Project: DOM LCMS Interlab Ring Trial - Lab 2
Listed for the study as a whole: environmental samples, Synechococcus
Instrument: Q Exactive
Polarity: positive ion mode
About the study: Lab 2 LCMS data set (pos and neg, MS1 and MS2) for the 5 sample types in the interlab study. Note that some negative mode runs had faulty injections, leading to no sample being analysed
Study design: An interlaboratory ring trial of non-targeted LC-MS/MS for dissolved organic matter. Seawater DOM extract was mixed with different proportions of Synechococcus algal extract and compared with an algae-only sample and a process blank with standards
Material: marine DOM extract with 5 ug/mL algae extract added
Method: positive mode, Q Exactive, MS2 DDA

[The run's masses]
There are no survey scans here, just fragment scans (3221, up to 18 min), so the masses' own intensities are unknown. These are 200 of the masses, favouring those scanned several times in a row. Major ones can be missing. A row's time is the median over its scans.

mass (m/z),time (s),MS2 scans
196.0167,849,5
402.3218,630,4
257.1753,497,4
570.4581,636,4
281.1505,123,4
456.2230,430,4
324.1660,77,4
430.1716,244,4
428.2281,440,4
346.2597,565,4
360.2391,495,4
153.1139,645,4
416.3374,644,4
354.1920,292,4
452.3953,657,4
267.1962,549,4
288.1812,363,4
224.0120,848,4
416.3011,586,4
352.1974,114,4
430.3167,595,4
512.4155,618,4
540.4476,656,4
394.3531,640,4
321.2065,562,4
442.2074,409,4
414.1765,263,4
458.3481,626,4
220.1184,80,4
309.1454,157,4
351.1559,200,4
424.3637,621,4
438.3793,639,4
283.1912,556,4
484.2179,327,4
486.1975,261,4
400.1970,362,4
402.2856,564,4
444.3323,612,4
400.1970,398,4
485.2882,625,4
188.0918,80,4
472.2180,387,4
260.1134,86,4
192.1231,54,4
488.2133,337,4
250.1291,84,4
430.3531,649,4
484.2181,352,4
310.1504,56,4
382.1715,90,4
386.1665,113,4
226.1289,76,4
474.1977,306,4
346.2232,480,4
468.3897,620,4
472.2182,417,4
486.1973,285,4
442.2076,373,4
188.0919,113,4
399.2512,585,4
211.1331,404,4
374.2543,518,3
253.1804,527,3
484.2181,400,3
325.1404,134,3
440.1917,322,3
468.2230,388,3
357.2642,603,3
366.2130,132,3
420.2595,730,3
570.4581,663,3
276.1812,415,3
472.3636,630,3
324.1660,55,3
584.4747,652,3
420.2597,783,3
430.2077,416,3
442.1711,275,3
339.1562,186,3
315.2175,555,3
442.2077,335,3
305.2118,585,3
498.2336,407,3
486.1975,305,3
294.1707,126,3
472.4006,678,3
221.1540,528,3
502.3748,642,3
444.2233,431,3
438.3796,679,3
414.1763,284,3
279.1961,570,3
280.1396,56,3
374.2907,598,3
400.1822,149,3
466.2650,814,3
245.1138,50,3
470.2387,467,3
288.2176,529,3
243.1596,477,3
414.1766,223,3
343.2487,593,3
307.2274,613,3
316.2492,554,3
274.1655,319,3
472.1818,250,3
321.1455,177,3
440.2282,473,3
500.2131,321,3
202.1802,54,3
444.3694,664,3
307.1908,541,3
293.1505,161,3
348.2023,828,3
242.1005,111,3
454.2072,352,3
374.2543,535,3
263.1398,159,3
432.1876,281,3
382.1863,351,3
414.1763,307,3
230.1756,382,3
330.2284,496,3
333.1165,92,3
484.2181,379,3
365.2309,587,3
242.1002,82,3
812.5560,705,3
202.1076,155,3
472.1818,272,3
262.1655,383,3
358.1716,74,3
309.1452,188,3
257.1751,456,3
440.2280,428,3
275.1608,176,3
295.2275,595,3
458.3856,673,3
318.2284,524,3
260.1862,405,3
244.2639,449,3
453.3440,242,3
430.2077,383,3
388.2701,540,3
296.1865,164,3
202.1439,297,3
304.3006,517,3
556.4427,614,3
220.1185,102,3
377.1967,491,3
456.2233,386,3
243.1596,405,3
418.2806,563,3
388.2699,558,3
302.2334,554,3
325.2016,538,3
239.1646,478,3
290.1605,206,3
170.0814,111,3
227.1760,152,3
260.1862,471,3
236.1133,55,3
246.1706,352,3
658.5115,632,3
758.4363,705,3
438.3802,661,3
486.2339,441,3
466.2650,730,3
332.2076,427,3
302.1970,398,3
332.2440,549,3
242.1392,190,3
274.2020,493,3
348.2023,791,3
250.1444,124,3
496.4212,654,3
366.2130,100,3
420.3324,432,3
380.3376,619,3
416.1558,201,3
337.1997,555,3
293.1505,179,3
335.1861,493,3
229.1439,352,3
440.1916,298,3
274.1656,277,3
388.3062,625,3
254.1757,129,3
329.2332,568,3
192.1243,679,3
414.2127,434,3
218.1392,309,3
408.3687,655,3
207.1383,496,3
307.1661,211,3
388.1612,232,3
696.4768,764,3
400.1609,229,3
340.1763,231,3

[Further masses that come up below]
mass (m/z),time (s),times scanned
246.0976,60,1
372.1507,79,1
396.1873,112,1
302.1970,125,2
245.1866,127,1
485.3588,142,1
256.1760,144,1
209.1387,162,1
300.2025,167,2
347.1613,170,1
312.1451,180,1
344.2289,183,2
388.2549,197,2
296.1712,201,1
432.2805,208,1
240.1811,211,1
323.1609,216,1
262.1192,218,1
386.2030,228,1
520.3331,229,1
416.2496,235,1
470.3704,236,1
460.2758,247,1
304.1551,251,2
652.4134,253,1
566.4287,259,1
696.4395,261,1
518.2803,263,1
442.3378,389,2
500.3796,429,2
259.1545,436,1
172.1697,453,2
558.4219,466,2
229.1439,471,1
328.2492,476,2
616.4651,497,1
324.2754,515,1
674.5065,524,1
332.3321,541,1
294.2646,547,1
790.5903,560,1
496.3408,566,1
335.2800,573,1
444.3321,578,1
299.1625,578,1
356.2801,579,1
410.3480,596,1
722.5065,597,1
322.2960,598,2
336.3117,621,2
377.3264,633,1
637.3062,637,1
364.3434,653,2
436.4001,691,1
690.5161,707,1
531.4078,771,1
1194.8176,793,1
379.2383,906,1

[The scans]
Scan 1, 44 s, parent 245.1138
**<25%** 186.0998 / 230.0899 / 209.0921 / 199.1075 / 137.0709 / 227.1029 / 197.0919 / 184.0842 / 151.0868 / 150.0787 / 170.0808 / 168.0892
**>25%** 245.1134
[M+H]+ of C10H16N2O5, probably Palythine, COC1=C(NCC(=O)O)CC(O)(CO)CC1=N. Confidence 0.79. Class: Carboxylic acids and derivatives.
Ranked candidates for C10H16N2O5 [M+H]+:
0.79 Palythine, COC1=C(NCC(=O)O)CC(O)(CO)CC1=N
0.21 none of these
Peaks:
137.0709 = C7H9N2O+ (loss of C3H8O4)
151.0868 = C8H11N2O+ (loss of C2H6O4)
170.0808 = C8H12NO3+ (piece *C1=C(OC)C(=N)CC(O)(CO)C1)
197.0919 = C9H13N2O3+ (loss of CH4O2)
199.1075 = C9H15N2O3+ (loss of CH2O2)
209.0921 = C10H13N2O3+ (loss of 2 H2O)
227.1029 = C10H15N2O4+ (loss of H2O)
230.0899 = C9H14N2O5+•
245.1134 = C10H17N2O5+ (precursor)

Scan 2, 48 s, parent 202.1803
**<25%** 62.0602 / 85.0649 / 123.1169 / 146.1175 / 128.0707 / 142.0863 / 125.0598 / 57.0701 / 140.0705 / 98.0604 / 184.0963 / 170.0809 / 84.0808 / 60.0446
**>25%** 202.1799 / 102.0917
Neutral formula C11H23NO2 ([M+H]+); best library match 4-Hydroxy-1-(2-hydroxyethyl)-2,2,6,6-tetramethylpiperidine, SMILES CC1(C)CC(O)CC(C)(C)N1CCO.
Peaks:
62.0602 = C2H8NO+ (loss of C9H16O)
84.0808 = C5H10N+ tetrahydropyridinium (piperidine type)
85.0649 = C5H9O+ (loss of C6H15NO)
102.0917 = C5H12NO+ (loss of C6H12O)
123.1169 = C9H15+
146.1175 = C7H16NO2+ (loss of C4H8)
202.1799 = C11H24NO2+ (precursor)

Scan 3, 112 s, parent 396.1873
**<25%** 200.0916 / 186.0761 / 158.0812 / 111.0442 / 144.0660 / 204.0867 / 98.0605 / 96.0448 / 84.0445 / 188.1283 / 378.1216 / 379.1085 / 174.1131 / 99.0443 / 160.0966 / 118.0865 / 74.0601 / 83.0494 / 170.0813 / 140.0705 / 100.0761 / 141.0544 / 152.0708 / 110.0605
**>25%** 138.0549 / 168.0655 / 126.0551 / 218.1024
Tentatively COC1OC(C)C(OC2OC(CO)C(O)C(OC)C2NC(C)=O)C(O)C1O or a related isomer (C16H29NO10, [M+H]+). Confidence 0.50. Class: Organooxygen compounds.
Peaks:
74.0601 = C3H8NO+
83.0494 = C5H7O+
84.0445 = C4H6NO+
96.0448 = C5H6NO+
98.0605 = C5H8NO+
99.0443 = C5H7O2+
111.0442 = C6H7O2+
118.0865 = C5H12NO2+
126.0551 = C6H8NO2+
138.0549 = C7H8NO2+
140.0705 = C7H10NO2+
144.0660 = C6H10NO3+
158.0812 = C7H12NO3+
160.0966 = C7H14NO3+
168.0655 = C8H10NO3+
170.0813 = C8H12NO3+
174.1131 = C8H16NO3+
186.0761 = C8H12NO4+
188.1283 = C9H18NO3+
200.0916 = C9H14NO4+ (loss of C7H16O6)
204.0867 = C8H14NO5+ (loss of C8H16O5)
218.1024 = C9H16NO5+ (loss of C7H14O5)

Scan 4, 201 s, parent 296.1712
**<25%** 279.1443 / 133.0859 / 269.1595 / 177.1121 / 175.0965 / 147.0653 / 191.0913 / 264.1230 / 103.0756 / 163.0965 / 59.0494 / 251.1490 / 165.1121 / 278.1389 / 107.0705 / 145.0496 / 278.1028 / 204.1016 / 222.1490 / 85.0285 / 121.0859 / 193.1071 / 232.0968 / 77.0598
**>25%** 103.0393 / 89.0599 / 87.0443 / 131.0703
[M+NH4]+ of C12H22O7; best candidate, uncertain: 1,4,7,10,13,16-hexaoxacyclooctadecan-2-one, O=C1COCCOCCOCCOCCOCCO1. Confidence 0.65.
Ranked candidates for C12H22O7 [M+NH4]+:
0.65 1,4,7,10,13,16-hexaoxacyclooctadecan-2-one, O=C1COCCOCCOCCOCCOCCO1
0.35 none of these
Peaks:
59.0494 = C3H7O+
87.0443 = C4H7O2+
89.0599 = C4H9O2+
103.0393 = C4H7O3+ (loss of C8H19NO4)
103.0756 = C5H11O2+ (loss of C7H15NO5)
131.0703 = C6H11O3+ (loss of C6H15NO4)
133.0859 = C6H13O3+ (loss of C6H13NO4)
147.0653 = C6H11O4+ (loss of C6H15NO3)
163.0965 = C7H15O4+ (loss of C5H11NO3)
165.1121 = C7H17O4+ (loss of C5H9NO3)
175.0965 = C8H15O4+ (loss of C4H11NO3)
177.1121 = C8H17O4+ (loss of C4H9NO3)
191.0913 = C8H15O5+ (loss of C4H11NO2)
251.1490 = C11H23O6+ (loss of CH3NO)
269.1595 = C11H25O7+ (loss of HCN)
279.1443 = C12H23O7+ (loss of NH3)

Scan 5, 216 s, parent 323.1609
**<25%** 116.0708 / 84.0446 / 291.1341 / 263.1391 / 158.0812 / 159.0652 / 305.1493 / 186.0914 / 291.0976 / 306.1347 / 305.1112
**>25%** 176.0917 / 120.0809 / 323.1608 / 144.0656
[M+H]+ of C16H22N2O5; probably COC(=O)CCC(NC(=O)C(N)Cc1ccccc1)C(=O)OC or a near isomer. Confidence 0.73. Class: Carboxylic acids and derivatives.
Peaks:
84.0446 = C4H6NO+
116.0708 = C5H10NO2+
120.0809 = C8H10N+
144.0656 = C6H10NO3+ (loss of C10H13NO2)
158.0812 = C7H12NO3+ (loss of C9H11NO2)
159.0652 = C7H11O4+ (loss of C9H12N2O)
176.0917 = C7H14NO4+ (loss of C9H9NO)
263.1391 = C14H19N2O3+ (loss of C2H4O2)
291.1341 = C15H19N2O4+ (loss of CH4O)
305.1493 = C16H21N2O4+ (loss of H2O)
323.1608 = C16H23N2O5+ (precursor)

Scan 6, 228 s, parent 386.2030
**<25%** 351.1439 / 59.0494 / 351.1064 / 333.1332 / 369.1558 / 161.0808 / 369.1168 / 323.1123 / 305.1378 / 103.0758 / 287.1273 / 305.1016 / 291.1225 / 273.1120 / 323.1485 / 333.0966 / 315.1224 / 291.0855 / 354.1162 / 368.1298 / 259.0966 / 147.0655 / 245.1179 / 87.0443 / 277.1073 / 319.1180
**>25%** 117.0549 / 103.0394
Tentatively COC(=O)COCCOCCOCCOCCOCCOCC(=O)O or a related isomer (C15H28O10, [M+NH4]+). Confidence 0.51.
Ranked candidates for C15H28O10 [M+NH4]+:
0.25 COC(=O)COCCOCCOCCOCCOCCOCC(=O)O
0.75 none of these
Peaks:
59.0494 = C3H7O+
87.0443 = C4H7O2+
103.0394 = C4H7O3+
103.0758 = C5H11O2+
117.0549 = C5H9O3+
147.0655 = C6H11O4+
161.0808 = C7H13O4+

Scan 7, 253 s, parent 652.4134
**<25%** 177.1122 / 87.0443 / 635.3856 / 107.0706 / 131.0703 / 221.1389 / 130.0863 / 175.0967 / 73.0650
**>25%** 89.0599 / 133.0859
Formula C28H58O15, ion [M+NH4]+. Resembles HO-PEG14-OH (OCCOCCOCCOCCOCCOCCOCCOCCOCCOCCOCCOCCOCCOCCO) but not peak for peak; possibly an isomer.
Peaks:
73.0650 = C4H9O+
87.0443 = C4H7O2+
89.0599 = C4H9O2+
131.0703 = C6H11O3+
133.0859 = C6H13O3+
175.0967 = C8H15O4+
177.1122 = C8H17O4+
221.1389 = C10H21O5+
635.3856 = C28H59O15+ (loss of NH3)

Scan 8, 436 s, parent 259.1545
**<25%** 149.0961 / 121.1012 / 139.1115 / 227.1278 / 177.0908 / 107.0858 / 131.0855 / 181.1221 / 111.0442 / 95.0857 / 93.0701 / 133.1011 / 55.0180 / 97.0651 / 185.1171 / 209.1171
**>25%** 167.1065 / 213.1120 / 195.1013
Tentatively dimethyl 4-oxoundecanedioate, COC(=O)CCCCCCC(=O)CCC(=O)OC or a related isomer (C13H22O5, [M+H]+). Confidence 0.51.
Ranked candidates for C13H22O5 [M+H]+:
0.14 dimethyl 4-oxoundecanedioate, COC(=O)CCCCCCC(=O)CCC(=O)OC
0.86 none of these
Peaks:
95.0857 = C7H11+ (loss of C6H12O5)
107.0858 = C8H11+ (loss of C5H12O5)
111.0442 = C6H7O2+ (loss of C7H16O3)
121.1012 = C9H13+ (loss of C4H10O5)
131.0855 = C10H11+
139.1115 = C9H15O+ (loss of C4H8O4)
149.0961 = C10H13O+
167.1065 = C10H15O2+ (loss of C3H8O3)
177.0908 = C11H13O2+
181.1221 = C11H17O2+ (loss of C2H6O3)
195.1013 = C11H15O3+
213.1120 = C11H17O4+ (loss of C2H6O)
227.1278 = C12H19O4+ (loss of CH4O)

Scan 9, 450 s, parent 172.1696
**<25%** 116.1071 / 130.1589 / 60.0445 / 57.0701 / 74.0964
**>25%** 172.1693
[M+H]+ of C10H21NO, probably N,N-Dibutylacetamide, CCCCN(CCCC)C(C)=O. Confidence 0.71.
Ranked candidates for C10H21NO [M+H]+:
0.71 N,N-Dibutylacetamide, CCCCN(CCCC)C(C)=O
0.29 none of these
Peaks:
57.0701 = C4H9+ (piece *CCCC)
60.0445 = C2H6NO+ (loss of C8H16)
74.0964 = C4H12N+ (loss of C6H10O)
116.1071 = C6H14NO+ (piece *N(CCCC)C(C)=O)
130.1589 = C8H20N+ (loss of C2H2O)
172.1693 = C10H22NO+ (precursor)

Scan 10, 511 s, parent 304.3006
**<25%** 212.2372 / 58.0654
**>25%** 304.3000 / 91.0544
[M]+ of C21H38N: Benzododecinium, CCCCCCCCCCCC[N+](C)(C)Cc1ccccc1, or an isomer much like it. Confidence 0.97. Class: Benzene and substituted derivatives.
Peaks:
58.0654 = C3H8N+
91.0544 = C7H7+
212.2372 = C14H30N+ (loss of C7H8)
304.3000 = C21H38N+ (precursor)

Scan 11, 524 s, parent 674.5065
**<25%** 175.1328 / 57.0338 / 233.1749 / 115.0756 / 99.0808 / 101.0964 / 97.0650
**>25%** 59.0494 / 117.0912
PPG (11), CC(O)COC(C)COC(C)COC(C)COC(C)COC(C)COC(C)COC(C)COC(C)COC(C)COC(C)CO; C33H68O12, [M+NH4]+. No standard was run. Confidence 0.94. Class: Organooxygen compounds.
Ranked candidates for C33H68O12 [M+NH4]+:
0.94 PPG (11), CC(O)COC(C)COC(C)COC(C)COC(C)COC(C)COC(C)COC(C)COC(C)COC(C)COC(C)CO
0.06 none of these
Peaks:
57.0338 = C3H5O+
59.0494 = C3H7O+
115.0756 = C6H11O2+
117.0912 = C6H13O2+
175.1328 = C9H19O3+
233.1749 = C12H25O4+

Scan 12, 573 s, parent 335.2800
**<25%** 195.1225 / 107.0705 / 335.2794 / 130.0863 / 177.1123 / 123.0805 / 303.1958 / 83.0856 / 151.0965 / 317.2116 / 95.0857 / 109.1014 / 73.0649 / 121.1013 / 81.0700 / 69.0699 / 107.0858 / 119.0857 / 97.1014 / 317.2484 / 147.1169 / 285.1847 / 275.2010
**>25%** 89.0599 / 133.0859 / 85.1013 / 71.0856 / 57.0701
Tentatively 2-[2-[2-(2-decoxyethoxy)ethoxy]ethoxy]ethanol, CCCCCCCCCCOCCOCCOCCOCCO or a related isomer (C18H38O5, [M+H]+). Confidence 0.67. Class: Organooxygen compounds.
Peaks:
57.0701 = C4H9+
71.0856 = C5H11+
83.0856 = C6H11+
85.1013 = C6H13+
95.0857 = C7H11+
107.0705 = C4H11O3+
109.1014 = C8H13+
151.0965 = C6H15O4+ (loss of C12H24O)
195.1225 = C8H19O5+ (loss of C10H20)
335.2794 = C18H39O5+ (precursor)

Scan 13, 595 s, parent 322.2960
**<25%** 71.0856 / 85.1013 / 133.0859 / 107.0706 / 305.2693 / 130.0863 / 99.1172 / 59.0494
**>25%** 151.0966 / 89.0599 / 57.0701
[M+NH4]+ of C17H36O4; probably 2-[2-(2-undecoxyethoxy)ethoxy]ethanol, CCCCCCCCCCCOCCOCCOCCO or a near isomer. Confidence 0.72. Class: Organooxygen compounds.
Peaks:
57.0701 = C4H9+
71.0856 = C5H11+
85.1013 = C6H13+
107.0706 = C4H11O3+
151.0966 = C6H15O4+ (loss of C11H25N)
305.2693 = C17H37O4+ (loss of NH3)

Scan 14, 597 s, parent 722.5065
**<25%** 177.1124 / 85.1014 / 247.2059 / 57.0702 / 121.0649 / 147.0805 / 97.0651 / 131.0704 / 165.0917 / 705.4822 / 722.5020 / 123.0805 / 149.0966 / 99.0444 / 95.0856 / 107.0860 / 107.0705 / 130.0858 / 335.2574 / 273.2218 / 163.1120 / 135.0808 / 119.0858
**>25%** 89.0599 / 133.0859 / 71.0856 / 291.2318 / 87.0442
Tentatively CCCCCCCCCc1ccc(OCCOCCOCCOCCOCCOCCOCCOCCOCCOCCOCCO)cc1 or a related isomer (C37H68O12, [M+NH4]+). Confidence 0.52. Class: Phenol ethers.
Ranked candidates for C37H68O12 [M+NH4]+:
0.37 CCCCCCCCCc1ccc(OCCOCCOCCOCCOCCOCCOCCOCCOCCOCCOCCO)cc1
0.11 CCCCCCC(C)(C)c1ccc(OCCOCCOCCOCCOCCOCCOCCOCCOCCOCCOCCO)cc1
0.06 CCC(C)CCC(CC)c1ccc(OCCOCCOCCOCCOCCOCCOCCOCCOCCOCCOCCO)cc1
0.46 none of these
Peaks:
57.0702 = C4H9+
71.0856 = C5H11+
85.1014 = C6H13+
87.0442 = C4H7O2+
89.0599 = C4H9O2+
95.0856 = C7H11+
97.0651 = C6H9O+
99.0444 = C5H7O2+
107.0705 = C4H11O3+
107.0860 = C8H11+
119.0858 = C9H11+
121.0649 = C8H9O+
131.0704 = C6H11O3+
133.0859 = C6H13O3+
135.0808 = C9H11O+
147.0805 = C10H11O+
149.0966 = C10H13O+
163.1120 = C11H15O+
165.0917 = C10H13O2+
177.1124 = C8H17O4+
247.2059 = C17H27O+
273.2218 = C19H29O+
291.2318 = C19H31O2+
335.2574 = C21H35O3+
705.4822 = C37H69O12+ (loss of NH3)
722.5020 = C37H72NO12+ (precursor)

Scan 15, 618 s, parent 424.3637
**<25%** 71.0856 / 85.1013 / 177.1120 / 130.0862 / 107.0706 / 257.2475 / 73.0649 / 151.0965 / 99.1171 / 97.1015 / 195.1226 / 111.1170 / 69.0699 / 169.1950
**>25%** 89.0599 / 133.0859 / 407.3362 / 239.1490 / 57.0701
[M+NH4]+ of C22H46O6; probably Laureth-5, CCCCCCCCCCCCOCCOCCOCCOCCOCCO or a near isomer. Confidence 0.80. Class: Organooxygen compounds.
Peaks:
57.0701 = C4H9+
71.0856 = C5H11+
73.0649 = C4H9O+
85.1013 = C6H13+
107.0706 = C4H11O3+
151.0965 = C6H15O4+
239.1490 = C10H23O6+ (loss of C12H27N)
407.3362 = C22H47O6+ (loss of NH3)

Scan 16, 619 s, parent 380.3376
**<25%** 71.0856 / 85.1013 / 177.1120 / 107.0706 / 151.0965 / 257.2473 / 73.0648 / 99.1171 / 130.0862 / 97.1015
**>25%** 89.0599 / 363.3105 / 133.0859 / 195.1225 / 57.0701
Tentatively 3,6,9,12-Tetraoxatetracosan-1-ol, CCCCCCCCCCCCOCCOCCOCCOCCO or a related isomer (C20H42O5, [M+NH4]+). Confidence 0.70. Class: Organooxygen compounds.
Peaks:
57.0701 = C4H9+
71.0856 = C5H11+
85.1013 = C6H13+
107.0706 = C4H11O3+
151.0965 = C6H15O4+
195.1225 = C8H19O5+ (loss of C12H27N)
363.3105 = C20H43O5+ (loss of NH3)

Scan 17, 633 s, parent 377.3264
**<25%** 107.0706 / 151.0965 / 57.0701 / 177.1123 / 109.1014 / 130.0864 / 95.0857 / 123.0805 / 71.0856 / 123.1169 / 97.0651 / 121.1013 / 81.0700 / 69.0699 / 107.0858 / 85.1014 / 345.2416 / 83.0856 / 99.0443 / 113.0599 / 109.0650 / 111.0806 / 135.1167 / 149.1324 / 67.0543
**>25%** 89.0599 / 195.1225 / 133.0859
Tentatively 2-[2-[2-(2-tridecoxyethoxy)ethoxy]ethoxy]ethanol, CCCCCCCCCCCCCOCCOCCOCCOCCO or a related isomer (C21H44O5, [M+H]+). Confidence 0.60. Class: Organooxygen compounds.
Peaks:
57.0701 = C4H9+
71.0856 = C5H11+
95.0857 = C7H11+
97.0651 = C6H9O+
107.0706 = C4H11O3+
109.1014 = C8H13+
123.1169 = C9H15+
151.0965 = C6H15O4+
195.1225 = C8H19O5+ (loss of C13H26)

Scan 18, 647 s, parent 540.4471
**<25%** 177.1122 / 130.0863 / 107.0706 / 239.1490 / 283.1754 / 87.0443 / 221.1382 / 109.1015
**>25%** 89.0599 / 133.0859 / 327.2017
Tentatively CCCCCCCCCCCCCCOCCOCCOCCOCCOCCOCCOCCO or a related isomer (C28H58O8, [M+NH4]+). Confidence 0.60.
Peaks:
107.0706 = C4H11O3+
327.2017 = C14H31O8+

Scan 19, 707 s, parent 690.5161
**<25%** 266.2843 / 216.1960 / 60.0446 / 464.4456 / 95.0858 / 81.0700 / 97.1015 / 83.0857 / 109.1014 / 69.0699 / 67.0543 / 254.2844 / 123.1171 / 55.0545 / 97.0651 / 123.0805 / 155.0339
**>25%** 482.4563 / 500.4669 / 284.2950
Likely the lipid HexCer 31:1;O4 (C37H71NO10, [M+H]+). Confidence 0.80.
Peaks:
60.0446 = C2H6NO+
67.0543 = C5H7+
69.0699 = C5H9+
81.0700 = C6H9+
83.0857 = C6H11+
95.0858 = C7H11+
97.1015 = C7H13+
109.1014 = C8H13+
216.1960 = C12H26NO2+
266.2843 = C18H36N+
284.2950 = C18H38NO+
464.4456 = C30H58NO2+
482.4563 = C30H60NO3+
500.4669 = C30H62NO4+ (loss of C7H10O6)

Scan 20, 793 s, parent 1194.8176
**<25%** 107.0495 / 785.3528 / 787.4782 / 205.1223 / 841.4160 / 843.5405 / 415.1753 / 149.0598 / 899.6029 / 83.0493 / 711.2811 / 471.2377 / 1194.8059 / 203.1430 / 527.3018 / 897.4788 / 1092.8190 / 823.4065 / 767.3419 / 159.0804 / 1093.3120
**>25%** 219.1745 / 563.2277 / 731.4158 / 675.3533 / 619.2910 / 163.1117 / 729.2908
[M+NH4]+ of C73H108O12, probably Antioxidant 1010, CC(C)(C)c1cc(CCC(=O)OCC(COC(=O)CCc2cc(C(C)(C)C)c(O)c(C(C)(C)C)c2)(COC(=O)CCc2cc(C(C)(C)C)c(O)c(C(C)(C)C)c2)COC(=O)CCc2cc(C(C)(C)C)c(O)c(C(C)(C)C)c2)cc(C(C)(C)C)c1O. Confidence 0.85.
Ranked candidates for C73H108O12 [M+NH4]+:
0.85 Antioxidant 1010, CC(C)(C)c1cc(CCC(=O)OCC(COC(=O)CCc2cc(C(C)(C)C)c(O)c(C(C)(C)C)c2)(COC(=O)CCc2cc(C(C)(C)C)c(O)c(C(C)(C)C)c2)COC(=O)CCc2cc(C(C)(C)C)c(O)c(C(C)(C)C)c2)cc(C(C)(C)C)c1O
0.15 none of these
Peaks:
83.0493 = C5H7O+
107.0495 = C7H7O+ hydroxybenzyl
149.0598 = C9H9O2+
163.1117 = C11H15O+
203.1430 = C14H19O+
205.1223 = C13H17O2+
219.1745 = C15H23O+ (piece *Cc1cc(C(C)(C)C)c(O)c(C(C)(C)C)c1)
415.1753 = C23H27O7+
471.2377 = C27H35O7+
675.3533 = C40H51O9+
729.2908 = C41H45O12+
731.4158 = C44H59O9+
785.3528 = C45H53O12+
787.4782 = C48H67O9+
841.4160 = C49H61O12+
843.5405 = C52H75O9+
899.6029 = C56H83O9+
1194.8059 = C73H112NO12+ (precursor)

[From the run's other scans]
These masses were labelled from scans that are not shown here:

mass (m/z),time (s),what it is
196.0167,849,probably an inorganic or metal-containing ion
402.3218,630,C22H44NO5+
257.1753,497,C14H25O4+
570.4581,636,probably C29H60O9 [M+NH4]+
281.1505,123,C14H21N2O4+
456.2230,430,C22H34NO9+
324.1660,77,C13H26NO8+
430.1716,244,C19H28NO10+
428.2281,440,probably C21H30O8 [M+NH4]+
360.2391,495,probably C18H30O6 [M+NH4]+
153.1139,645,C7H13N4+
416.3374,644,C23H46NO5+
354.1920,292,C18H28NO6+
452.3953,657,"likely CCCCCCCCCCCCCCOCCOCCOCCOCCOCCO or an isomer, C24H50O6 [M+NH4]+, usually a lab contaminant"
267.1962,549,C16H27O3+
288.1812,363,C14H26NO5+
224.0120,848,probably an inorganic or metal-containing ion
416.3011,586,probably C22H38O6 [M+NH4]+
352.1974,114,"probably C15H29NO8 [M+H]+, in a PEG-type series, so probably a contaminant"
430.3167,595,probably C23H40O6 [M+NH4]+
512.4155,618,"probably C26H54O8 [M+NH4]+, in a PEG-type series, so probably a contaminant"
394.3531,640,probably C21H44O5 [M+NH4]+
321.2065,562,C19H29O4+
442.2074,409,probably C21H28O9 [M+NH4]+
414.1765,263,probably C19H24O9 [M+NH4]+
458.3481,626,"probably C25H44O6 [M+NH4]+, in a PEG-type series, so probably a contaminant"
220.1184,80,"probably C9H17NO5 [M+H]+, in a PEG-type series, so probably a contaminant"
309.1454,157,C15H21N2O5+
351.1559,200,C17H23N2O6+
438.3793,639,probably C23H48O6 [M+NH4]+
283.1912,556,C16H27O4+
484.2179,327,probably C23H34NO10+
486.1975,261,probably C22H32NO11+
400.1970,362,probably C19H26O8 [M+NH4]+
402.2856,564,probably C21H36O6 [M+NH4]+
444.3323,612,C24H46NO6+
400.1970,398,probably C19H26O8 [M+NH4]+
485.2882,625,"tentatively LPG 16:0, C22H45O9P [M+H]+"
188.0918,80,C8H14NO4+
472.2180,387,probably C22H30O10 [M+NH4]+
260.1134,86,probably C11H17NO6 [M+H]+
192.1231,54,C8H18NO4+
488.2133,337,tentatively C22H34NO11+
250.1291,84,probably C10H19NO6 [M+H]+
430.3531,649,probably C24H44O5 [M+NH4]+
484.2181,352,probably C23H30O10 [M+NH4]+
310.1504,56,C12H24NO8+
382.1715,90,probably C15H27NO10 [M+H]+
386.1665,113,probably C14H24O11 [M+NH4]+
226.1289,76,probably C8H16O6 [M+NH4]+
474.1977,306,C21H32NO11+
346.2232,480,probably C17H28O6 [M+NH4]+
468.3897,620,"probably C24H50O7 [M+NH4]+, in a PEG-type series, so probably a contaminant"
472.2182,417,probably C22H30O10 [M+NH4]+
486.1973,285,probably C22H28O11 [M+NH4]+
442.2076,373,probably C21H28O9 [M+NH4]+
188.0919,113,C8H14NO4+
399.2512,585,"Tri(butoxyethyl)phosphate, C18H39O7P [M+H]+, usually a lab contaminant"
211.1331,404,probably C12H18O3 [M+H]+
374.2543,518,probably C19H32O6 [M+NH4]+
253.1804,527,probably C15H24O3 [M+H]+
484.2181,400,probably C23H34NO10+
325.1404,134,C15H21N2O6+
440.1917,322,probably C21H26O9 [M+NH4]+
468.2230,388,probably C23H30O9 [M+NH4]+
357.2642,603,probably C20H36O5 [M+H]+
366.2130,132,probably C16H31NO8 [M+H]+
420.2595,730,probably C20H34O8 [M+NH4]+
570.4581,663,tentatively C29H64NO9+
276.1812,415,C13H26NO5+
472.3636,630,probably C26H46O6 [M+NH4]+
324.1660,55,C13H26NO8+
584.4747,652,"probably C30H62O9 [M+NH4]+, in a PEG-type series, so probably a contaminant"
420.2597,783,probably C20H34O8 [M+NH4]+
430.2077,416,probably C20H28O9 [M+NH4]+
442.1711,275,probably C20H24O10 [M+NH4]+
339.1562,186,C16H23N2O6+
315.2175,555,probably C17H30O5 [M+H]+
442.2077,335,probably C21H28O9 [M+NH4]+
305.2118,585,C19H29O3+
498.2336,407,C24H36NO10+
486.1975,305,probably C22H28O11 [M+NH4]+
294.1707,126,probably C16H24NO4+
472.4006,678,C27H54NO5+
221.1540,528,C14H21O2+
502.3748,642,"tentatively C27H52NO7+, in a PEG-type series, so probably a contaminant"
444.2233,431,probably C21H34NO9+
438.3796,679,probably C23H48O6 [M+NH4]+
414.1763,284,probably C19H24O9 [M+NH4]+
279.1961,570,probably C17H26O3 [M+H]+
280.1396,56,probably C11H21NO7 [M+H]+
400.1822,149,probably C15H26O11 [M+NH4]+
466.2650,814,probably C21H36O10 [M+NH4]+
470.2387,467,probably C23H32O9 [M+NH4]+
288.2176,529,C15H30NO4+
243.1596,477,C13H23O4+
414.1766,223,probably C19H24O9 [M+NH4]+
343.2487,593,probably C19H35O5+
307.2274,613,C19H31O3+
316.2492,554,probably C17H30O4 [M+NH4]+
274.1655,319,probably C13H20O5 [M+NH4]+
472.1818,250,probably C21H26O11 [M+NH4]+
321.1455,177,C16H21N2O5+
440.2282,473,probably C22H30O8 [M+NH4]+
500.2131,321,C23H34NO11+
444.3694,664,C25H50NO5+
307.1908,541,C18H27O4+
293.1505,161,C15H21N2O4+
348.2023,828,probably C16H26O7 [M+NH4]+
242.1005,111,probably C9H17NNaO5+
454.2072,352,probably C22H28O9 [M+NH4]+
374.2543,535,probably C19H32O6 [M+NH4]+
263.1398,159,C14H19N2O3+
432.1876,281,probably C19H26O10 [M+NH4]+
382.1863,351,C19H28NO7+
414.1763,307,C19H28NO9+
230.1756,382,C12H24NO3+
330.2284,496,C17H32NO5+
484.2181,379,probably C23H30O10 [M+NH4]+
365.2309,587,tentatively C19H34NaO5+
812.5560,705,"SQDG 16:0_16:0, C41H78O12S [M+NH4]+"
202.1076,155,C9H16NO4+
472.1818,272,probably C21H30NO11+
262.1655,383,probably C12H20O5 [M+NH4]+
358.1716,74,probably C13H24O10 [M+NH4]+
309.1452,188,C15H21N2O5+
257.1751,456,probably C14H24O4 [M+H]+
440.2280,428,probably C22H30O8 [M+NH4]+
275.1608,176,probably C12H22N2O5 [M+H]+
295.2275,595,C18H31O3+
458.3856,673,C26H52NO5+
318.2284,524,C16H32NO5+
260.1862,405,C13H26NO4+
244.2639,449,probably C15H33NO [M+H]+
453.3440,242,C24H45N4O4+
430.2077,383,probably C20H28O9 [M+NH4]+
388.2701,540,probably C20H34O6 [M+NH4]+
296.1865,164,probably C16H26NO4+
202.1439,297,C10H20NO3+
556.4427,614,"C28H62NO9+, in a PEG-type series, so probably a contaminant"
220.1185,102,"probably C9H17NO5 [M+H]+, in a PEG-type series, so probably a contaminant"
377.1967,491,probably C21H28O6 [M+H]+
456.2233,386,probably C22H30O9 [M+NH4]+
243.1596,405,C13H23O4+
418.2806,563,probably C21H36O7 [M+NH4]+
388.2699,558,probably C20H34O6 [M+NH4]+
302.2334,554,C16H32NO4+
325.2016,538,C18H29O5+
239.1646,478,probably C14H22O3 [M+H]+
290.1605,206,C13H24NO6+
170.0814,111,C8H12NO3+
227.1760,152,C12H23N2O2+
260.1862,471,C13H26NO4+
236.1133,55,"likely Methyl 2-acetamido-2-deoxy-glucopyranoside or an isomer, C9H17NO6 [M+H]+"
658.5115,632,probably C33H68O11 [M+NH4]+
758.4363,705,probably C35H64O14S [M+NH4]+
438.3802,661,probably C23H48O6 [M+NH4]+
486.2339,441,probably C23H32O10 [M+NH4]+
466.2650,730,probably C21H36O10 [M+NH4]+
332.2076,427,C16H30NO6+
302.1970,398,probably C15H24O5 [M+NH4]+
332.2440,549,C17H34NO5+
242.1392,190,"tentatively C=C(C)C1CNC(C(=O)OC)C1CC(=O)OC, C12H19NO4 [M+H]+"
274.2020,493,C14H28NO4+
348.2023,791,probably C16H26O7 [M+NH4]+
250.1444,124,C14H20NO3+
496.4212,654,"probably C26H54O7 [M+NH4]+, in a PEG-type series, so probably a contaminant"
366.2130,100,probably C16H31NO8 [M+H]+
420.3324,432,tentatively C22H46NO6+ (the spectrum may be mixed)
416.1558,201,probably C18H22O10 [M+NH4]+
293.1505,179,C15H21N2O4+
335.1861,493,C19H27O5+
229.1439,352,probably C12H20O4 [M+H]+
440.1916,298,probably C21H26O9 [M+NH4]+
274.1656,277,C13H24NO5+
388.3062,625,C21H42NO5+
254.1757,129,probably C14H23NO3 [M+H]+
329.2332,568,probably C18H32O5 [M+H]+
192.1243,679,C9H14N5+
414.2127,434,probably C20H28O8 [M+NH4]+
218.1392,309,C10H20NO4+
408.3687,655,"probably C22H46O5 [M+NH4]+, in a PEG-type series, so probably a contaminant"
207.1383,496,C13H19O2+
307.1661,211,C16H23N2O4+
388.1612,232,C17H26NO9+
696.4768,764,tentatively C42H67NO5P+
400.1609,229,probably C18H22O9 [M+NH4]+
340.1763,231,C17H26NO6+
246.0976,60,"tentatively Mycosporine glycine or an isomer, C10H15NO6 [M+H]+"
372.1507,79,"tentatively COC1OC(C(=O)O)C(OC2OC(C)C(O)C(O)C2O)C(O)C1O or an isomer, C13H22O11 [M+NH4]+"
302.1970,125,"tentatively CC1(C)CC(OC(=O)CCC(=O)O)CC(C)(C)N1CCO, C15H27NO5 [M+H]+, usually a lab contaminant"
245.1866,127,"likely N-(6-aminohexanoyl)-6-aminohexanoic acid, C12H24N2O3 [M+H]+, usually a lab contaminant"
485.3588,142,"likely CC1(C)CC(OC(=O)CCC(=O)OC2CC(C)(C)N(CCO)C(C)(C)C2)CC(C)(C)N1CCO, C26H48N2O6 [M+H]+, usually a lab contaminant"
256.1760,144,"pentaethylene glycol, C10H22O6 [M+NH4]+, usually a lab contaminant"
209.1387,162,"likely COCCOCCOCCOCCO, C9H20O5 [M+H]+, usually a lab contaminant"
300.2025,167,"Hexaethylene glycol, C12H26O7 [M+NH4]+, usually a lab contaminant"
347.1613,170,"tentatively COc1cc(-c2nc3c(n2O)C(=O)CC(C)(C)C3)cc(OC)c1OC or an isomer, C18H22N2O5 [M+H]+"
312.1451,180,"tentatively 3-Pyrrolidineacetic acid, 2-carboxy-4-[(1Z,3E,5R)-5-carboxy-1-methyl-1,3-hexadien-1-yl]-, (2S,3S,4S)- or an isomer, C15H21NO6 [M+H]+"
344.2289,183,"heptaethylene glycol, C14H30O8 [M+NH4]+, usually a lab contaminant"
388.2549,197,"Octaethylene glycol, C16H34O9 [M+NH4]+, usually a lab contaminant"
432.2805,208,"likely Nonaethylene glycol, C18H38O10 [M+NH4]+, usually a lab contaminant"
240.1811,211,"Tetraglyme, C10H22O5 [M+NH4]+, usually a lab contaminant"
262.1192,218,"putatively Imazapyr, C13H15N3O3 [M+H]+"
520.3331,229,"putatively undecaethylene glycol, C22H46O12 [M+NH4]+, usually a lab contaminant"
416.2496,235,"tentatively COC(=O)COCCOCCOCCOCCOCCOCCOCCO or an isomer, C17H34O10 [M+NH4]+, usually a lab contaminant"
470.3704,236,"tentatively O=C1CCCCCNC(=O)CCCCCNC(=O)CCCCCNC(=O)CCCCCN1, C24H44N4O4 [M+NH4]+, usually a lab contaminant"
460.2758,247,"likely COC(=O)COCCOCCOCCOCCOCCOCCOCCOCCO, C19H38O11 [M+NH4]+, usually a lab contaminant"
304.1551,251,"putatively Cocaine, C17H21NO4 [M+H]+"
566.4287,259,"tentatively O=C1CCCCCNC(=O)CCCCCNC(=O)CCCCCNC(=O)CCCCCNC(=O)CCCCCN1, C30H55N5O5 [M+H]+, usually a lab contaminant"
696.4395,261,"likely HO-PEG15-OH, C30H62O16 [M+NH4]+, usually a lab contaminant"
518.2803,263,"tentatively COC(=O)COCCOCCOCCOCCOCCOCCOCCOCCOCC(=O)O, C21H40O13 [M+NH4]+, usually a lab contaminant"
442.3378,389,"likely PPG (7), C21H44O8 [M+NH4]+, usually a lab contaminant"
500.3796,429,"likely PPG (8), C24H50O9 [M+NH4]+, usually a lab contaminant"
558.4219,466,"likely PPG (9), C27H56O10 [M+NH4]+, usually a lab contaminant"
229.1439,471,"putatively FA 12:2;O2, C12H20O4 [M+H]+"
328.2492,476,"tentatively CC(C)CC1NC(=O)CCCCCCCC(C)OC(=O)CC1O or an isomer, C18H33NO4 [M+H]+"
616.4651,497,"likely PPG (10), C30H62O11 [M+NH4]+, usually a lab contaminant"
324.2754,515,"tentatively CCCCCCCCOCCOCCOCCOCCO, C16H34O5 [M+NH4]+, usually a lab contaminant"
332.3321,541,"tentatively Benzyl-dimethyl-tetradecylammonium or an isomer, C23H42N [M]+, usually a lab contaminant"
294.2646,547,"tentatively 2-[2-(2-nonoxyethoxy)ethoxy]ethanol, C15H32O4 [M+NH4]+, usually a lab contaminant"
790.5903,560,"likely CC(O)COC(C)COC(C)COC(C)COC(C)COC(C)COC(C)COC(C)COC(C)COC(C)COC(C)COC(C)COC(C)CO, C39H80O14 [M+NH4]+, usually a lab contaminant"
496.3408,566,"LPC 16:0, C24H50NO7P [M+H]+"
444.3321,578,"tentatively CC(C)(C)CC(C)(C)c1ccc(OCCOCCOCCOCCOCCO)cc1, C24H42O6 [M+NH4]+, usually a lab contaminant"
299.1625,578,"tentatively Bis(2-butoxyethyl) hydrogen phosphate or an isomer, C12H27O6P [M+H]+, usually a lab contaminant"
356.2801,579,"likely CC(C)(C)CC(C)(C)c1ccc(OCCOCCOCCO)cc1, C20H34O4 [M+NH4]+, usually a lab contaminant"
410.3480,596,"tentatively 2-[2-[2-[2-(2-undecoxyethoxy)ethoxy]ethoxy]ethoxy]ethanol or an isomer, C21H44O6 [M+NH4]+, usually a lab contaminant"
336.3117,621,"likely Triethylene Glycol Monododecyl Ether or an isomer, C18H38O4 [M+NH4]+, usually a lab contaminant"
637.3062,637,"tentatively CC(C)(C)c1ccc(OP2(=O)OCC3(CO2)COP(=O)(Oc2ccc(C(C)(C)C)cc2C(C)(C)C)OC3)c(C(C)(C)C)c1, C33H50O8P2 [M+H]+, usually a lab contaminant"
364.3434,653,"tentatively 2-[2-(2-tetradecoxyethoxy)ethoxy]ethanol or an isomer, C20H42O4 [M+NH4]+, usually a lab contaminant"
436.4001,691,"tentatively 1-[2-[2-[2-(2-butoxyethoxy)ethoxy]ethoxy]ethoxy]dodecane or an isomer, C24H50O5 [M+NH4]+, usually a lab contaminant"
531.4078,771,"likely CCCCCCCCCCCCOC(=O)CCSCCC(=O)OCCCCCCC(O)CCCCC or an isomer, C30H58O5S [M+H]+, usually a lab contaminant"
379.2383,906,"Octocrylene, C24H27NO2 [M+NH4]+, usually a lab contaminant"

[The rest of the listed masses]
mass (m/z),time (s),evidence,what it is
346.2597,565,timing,probably [M+NH4]+ of the molecule that gives 329.2332 (C18H32O5)
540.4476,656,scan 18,"tentatively CCCCCCCCCCCCCCOCCOCCOCCOCCOCCOCCOCCO or an isomer, C28H58O8 [M+NH4]+, usually a lab contaminant"
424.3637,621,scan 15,"likely Laureth-5 or an isomer, C22H46O6 [M+NH4]+, usually a lab contaminant"
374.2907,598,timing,probably [M+NH4]+ of the molecule that gives 357.2642 (C20H36O5)
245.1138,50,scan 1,"likely Palythine, C10H16N2O5 [M+H]+"
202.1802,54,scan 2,"putatively 4-Hydroxy-1-(2-hydroxyethyl)-2,2,6,6-tetramethylpiperidine, C11H23NO2 [M+H]+, usually a lab contaminant"
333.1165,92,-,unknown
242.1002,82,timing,"probably [M+Na]+ of the molecule that gives 220.1184 (C9H17NO5), in a PEG-type series, so probably a contaminant"
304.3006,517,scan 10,"Benzododecinium or an isomer, C21H38N [M]+, usually a lab contaminant"
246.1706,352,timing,probably [M+NH4]+ of the molecule that gives 229.1439 (C12H20O4)
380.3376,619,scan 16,"tentatively 3,6,9,12-Tetraoxatetracosan-1-ol or an isomer, C20H42O5 [M+NH4]+, usually a lab contaminant"
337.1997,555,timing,probably [M+Na]+ of the molecule that gives 315.2175 (C17H30O5)
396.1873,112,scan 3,"tentatively COC1OC(C)C(OC2OC(CO)C(O)C(OC)C2NC(C)=O)C(O)C1O or an isomer, C16H29NO10 [M+H]+"
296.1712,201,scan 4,"tentatively 1,4,7,10,13,16-hexaoxacyclooctadecan-2-one, C12H22O7 [M+NH4]+, usually a lab contaminant"
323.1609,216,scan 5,"likely COC(=O)CCC(NC(=O)C(N)Cc1ccccc1)C(=O)OC or an isomer, C16H22N2O5 [M+H]+"
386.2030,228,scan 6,"tentatively COC(=O)COCCOCCOCCOCCOCCOCC(=O)O or an isomer, C15H28O10 [M+NH4]+, usually a lab contaminant"
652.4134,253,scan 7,"tentatively HO-PEG14-OH or an isomer, C28H58O15 [M+NH4]+, usually a lab contaminant"
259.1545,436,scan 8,"tentatively dimethyl 4-oxoundecanedioate or an isomer, C13H22O5 [M+H]+"
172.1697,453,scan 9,"likely N,N-Dibutylacetamide, C10H21NO [M+H]+, usually a lab contaminant"
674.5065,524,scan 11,"PPG (11), C33H68O12 [M+NH4]+, usually a lab contaminant"
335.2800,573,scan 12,"tentatively 2-[2-[2-(2-decoxyethoxy)ethoxy]ethoxy]ethanol or an isomer, C18H38O5 [M+H]+, usually a lab contaminant"
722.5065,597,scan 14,"tentatively CCCCCCCCCc1ccc(OCCOCCOCCOCCOCCOCCOCCOCCOCCOCCOCCO)cc1 or an isomer, C37H68O12 [M+NH4]+, usually a lab contaminant"
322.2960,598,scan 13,"likely 2-[2-(2-undecoxyethoxy)ethoxy]ethanol or an isomer, C17H36O4 [M+NH4]+, usually a lab contaminant"
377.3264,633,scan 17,"tentatively 2-[2-[2-(2-tridecoxyethoxy)ethoxy]ethoxy]ethanol or an isomer, C21H44O5 [M+H]+, usually a lab contaminant"
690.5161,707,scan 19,"likely HexCer 31:1;O4, C37H71NO10 [M+H]+"
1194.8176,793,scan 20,"likely Antioxidant 1010, C73H108O12 [M+NH4]+, usually a lab contaminant"

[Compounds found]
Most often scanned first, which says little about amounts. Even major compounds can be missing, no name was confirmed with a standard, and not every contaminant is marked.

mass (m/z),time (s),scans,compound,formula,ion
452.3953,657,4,"likely CCCCCCCCCCCCCCOCCOCCOCCOCCOCCO or an isomer, usually a lab contaminant",C24H50O6,[M+NH4]+
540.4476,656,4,"tentatively CCCCCCCCCCCCCCOCCOCCOCCOCCOCCOCCOCCO or an isomer, usually a lab contaminant",C28H58O8,[M+NH4]+
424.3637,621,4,"likely Laureth-5 or an isomer, usually a lab contaminant",C22H46O6,[M+NH4]+
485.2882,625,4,tentatively LPG 16:0,C22H45O9P,[M+H]+
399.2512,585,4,"Tri(butoxyethyl)phosphate, usually a lab contaminant",C18H39O7P,[M+H]+
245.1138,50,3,likely Palythine,C10H16N2O5,[M+H]+
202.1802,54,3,"putatively 4-Hydroxy-1-(2-hydroxyethyl)-2,2,6,6-tetramethylpiperidine, usually a lab contaminant",C11H23NO2,[M+H]+
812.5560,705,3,SQDG 16:0_16:0,C41H78O12S,[M+NH4]+
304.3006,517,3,"Benzododecinium or an isomer, usually a lab contaminant",C21H38N,[M]+
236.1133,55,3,likely Methyl 2-acetamido-2-deoxy-glucopyranoside or an isomer,C9H17NO6,[M+H]+
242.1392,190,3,tentatively C=C(C)C1CNC(C(=O)OC)C1CC(=O)OC,C12H19NO4,[M+H]+
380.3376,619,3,"tentatively 3,6,9,12-Tetraoxatetracosan-1-ol or an isomer, usually a lab contaminant",C20H42O5,[M+NH4]+
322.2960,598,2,"likely 2-[2-(2-undecoxyethoxy)ethoxy]ethanol or an isomer, usually a lab contaminant",C17H36O4,[M+NH4]+
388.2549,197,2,"Octaethylene glycol, usually a lab contaminant",C16H34O9,[M+NH4]+
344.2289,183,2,"heptaethylene glycol, usually a lab contaminant",C14H30O8,[M+NH4]+
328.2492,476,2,tentatively CC(C)CC1NC(=O)CCCCCCCC(C)OC(=O)CC1O or an isomer,C18H33NO4,[M+H]+
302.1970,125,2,"tentatively CC1(C)CC(OC(=O)CCC(=O)O)CC(C)(C)N1CCO, usually a lab contaminant",C15H27NO5,[M+H]+
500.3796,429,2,"likely PPG (8), usually a lab contaminant",C24H50O9,[M+NH4]+
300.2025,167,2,"Hexaethylene glycol, usually a lab contaminant",C12H26O7,[M+NH4]+
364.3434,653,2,"tentatively 2-[2-(2-tetradecoxyethoxy)ethoxy]ethanol or an isomer, usually a lab contaminant",C20H42O4,[M+NH4]+
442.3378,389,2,"likely PPG (7), usually a lab contaminant",C21H44O8,[M+NH4]+
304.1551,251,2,putatively Cocaine,C17H21NO4,[M+H]+
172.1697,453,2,"likely N,N-Dibutylacetamide, usually a lab contaminant",C10H21NO,[M+H]+
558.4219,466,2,"likely PPG (9), usually a lab contaminant",C27H56O10,[M+NH4]+
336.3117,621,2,"likely Triethylene Glycol Monododecyl Ether or an isomer, usually a lab contaminant",C18H38O4,[M+NH4]+
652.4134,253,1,"tentatively HO-PEG14-OH or an isomer, usually a lab contaminant",C28H58O15,[M+NH4]+
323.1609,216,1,likely COC(=O)CCC(NC(=O)C(N)Cc1ccccc1)C(=O)OC or an isomer,C16H22N2O5,[M+H]+
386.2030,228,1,"tentatively COC(=O)COCCOCCOCCOCCOCCOCC(=O)O or an isomer, usually a lab contaminant",C15H28O10,[M+NH4]+
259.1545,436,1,tentatively dimethyl 4-oxoundecanedioate or an isomer,C13H22O5,[M+H]+
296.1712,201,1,"tentatively 1,4,7,10,13,16-hexaoxacyclooctadecan-2-one, usually a lab contaminant",C12H22O7,[M+NH4]+
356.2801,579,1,"likely CC(C)(C)CC(C)(C)c1ccc(OCCOCCOCCO)cc1, usually a lab contaminant",C20H34O4,[M+NH4]+
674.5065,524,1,"PPG (11), usually a lab contaminant",C33H68O12,[M+NH4]+
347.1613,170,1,tentatively COc1cc(-c2nc3c(n2O)C(=O)CC(C)(C)C3)cc(OC)c1OC or an isomer,C18H22N2O5,[M+H]+
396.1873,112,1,tentatively COC1OC(C)C(OC2OC(CO)C(O)C(OC)C2NC(C)=O)C(O)C1O or an isomer,C16H29NO10,[M+H]+
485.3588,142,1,"likely CC1(C)CC(OC(=O)CCC(=O)OC2CC(C)(C)N(CCO)C(C)(C)C2)CC(C)(C)N1CCO, usually a lab contaminant",C26H48N2O6,[M+H]+
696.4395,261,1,"likely HO-PEG15-OH, usually a lab contaminant",C30H62O16,[M+NH4]+
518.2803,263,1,"tentatively COC(=O)COCCOCCOCCOCCOCCOCCOCCOCCOCC(=O)O, usually a lab contaminant",C21H40O13,[M+NH4]+
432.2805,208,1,"likely Nonaethylene glycol, usually a lab contaminant",C18H38O10,[M+NH4]+
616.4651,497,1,"likely PPG (10), usually a lab contaminant",C30H62O11,[M+NH4]+
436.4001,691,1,"tentatively 1-[2-[2-[2-(2-butoxyethoxy)ethoxy]ethoxy]ethoxy]dodecane or an isomer, usually a lab contaminant",C24H50O5,[M+NH4]+
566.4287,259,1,"tentatively O=C1CCCCCNC(=O)CCCCCNC(=O)CCCCCNC(=O)CCCCCNC(=O)CCCCCN1, usually a lab contaminant",C30H55N5O5,[M+H]+
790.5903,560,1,"likely CC(O)COC(C)COC(C)COC(C)COC(C)COC(C)COC(C)COC(C)COC(C)COC(C)COC(C)COC(C)COC(C)CO, usually a lab contaminant",C39H80O14,[M+NH4]+
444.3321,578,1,"tentatively CC(C)(C)CC(C)(C)c1ccc(OCCOCCOCCOCCOCCO)cc1, usually a lab contaminant",C24H42O6,[M+NH4]+
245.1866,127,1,"likely N-(6-aminohexanoyl)-6-aminohexanoic acid, usually a lab contaminant",C12H24N2O3,[M+H]+
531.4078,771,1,"likely CCCCCCCCCCCCOC(=O)CCSCCC(=O)OCCCCCCC(O)CCCCC or an isomer, usually a lab contaminant",C30H58O5S,[M+H]+
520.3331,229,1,"putatively undecaethylene glycol, usually a lab contaminant",C22H46O12,[M+NH4]+
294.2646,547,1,"tentatively 2-[2-(2-nonoxyethoxy)ethoxy]ethanol, usually a lab contaminant",C15H32O4,[M+NH4]+
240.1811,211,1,"Tetraglyme, usually a lab contaminant",C10H22O5,[M+NH4]+
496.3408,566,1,LPC 16:0,C24H50NO7P,[M+H]+
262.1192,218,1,putatively Imazapyr,C13H15N3O3,[M+H]+
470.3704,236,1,"tentatively O=C1CCCCCNC(=O)CCCCCNC(=O)CCCCCNC(=O)CCCCCN1, usually a lab contaminant",C24H44N4O4,[M+NH4]+
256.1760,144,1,"pentaethylene glycol, usually a lab contaminant",C10H22O6,[M+NH4]+
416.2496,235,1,"tentatively COC(=O)COCCOCCOCCOCCOCCOCCOCCO or an isomer, usually a lab contaminant",C17H34O10,[M+NH4]+
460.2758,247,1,"likely COC(=O)COCCOCCOCCOCCOCCOCCOCCOCCO, usually a lab contaminant",C19H38O11,[M+NH4]+
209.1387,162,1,"likely COCCOCCOCCOCCO, usually a lab contaminant",C9H20O5,[M+H]+
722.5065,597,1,"tentatively CCCCCCCCCc1ccc(OCCOCCOCCOCCOCCOCCOCCOCCOCCOCCOCCO)cc1 or an isomer, usually a lab contaminant",C37H68O12,[M+NH4]+
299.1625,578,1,"tentatively Bis(2-butoxyethyl) hydrogen phosphate or an isomer, usually a lab contaminant",C12H27O6P,[M+H]+
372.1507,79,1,tentatively COC1OC(C(=O)O)C(OC2OC(C)C(O)C(O)C2O)C(O)C1O or an isomer,C13H22O11,[M+NH4]+
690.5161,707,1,likely HexCer 31:1;O4,C37H71NO10,[M+H]+
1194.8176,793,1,"likely Antioxidant 1010, usually a lab contaminant",C73H108O12,[M+NH4]+
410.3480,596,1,"tentatively 2-[2-[2-[2-(2-undecoxyethoxy)ethoxy]ethoxy]ethoxy]ethanol or an isomer, usually a lab contaminant",C21H44O6,[M+NH4]+
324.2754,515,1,"tentatively CCCCCCCCOCCOCCOCCOCCO, usually a lab contaminant",C16H34O5,[M+NH4]+
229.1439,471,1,putatively FA 12:2;O2,C12H20O4,[M+H]+
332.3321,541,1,"tentatively Benzyl-dimethyl-tetradecylammonium or an isomer, usually a lab contaminant",C23H42N,[M]+
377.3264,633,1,"tentatively 2-[2-[2-(2-tridecoxyethoxy)ethoxy]ethoxy]ethanol or an isomer, usually a lab contaminant",C21H44O5,[M+H]+
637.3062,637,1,"tentatively CC(C)(C)c1ccc(OP2(=O)OCC3(CO2)COP(=O)(Oc2ccc(C(C)(C)C)cc2C(C)(C)C)OC3)c(C(C)(C)C)c1, usually a lab contaminant",C33H50O8P2,[M+H]+
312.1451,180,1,"tentatively 3-Pyrrolidineacetic acid, 2-carboxy-4-[(1Z,3E,5R)-5-carboxy-1-methyl-1,3-hexadien-1-yl]-, (2S,3S,4S)- or an isomer",C15H21NO6,[M+H]+
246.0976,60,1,tentatively Mycosporine glycine or an isomer,C10H15NO6,[M+H]+
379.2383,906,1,"Octocrylene, usually a lab contaminant",C24H27NO2,[M+NH4]+
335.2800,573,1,"tentatively 2-[2-[2-(2-decoxyethoxy)ethoxy]ethoxy]ethanol or an isomer, usually a lab contaminant",C18H38O5,[M+H]+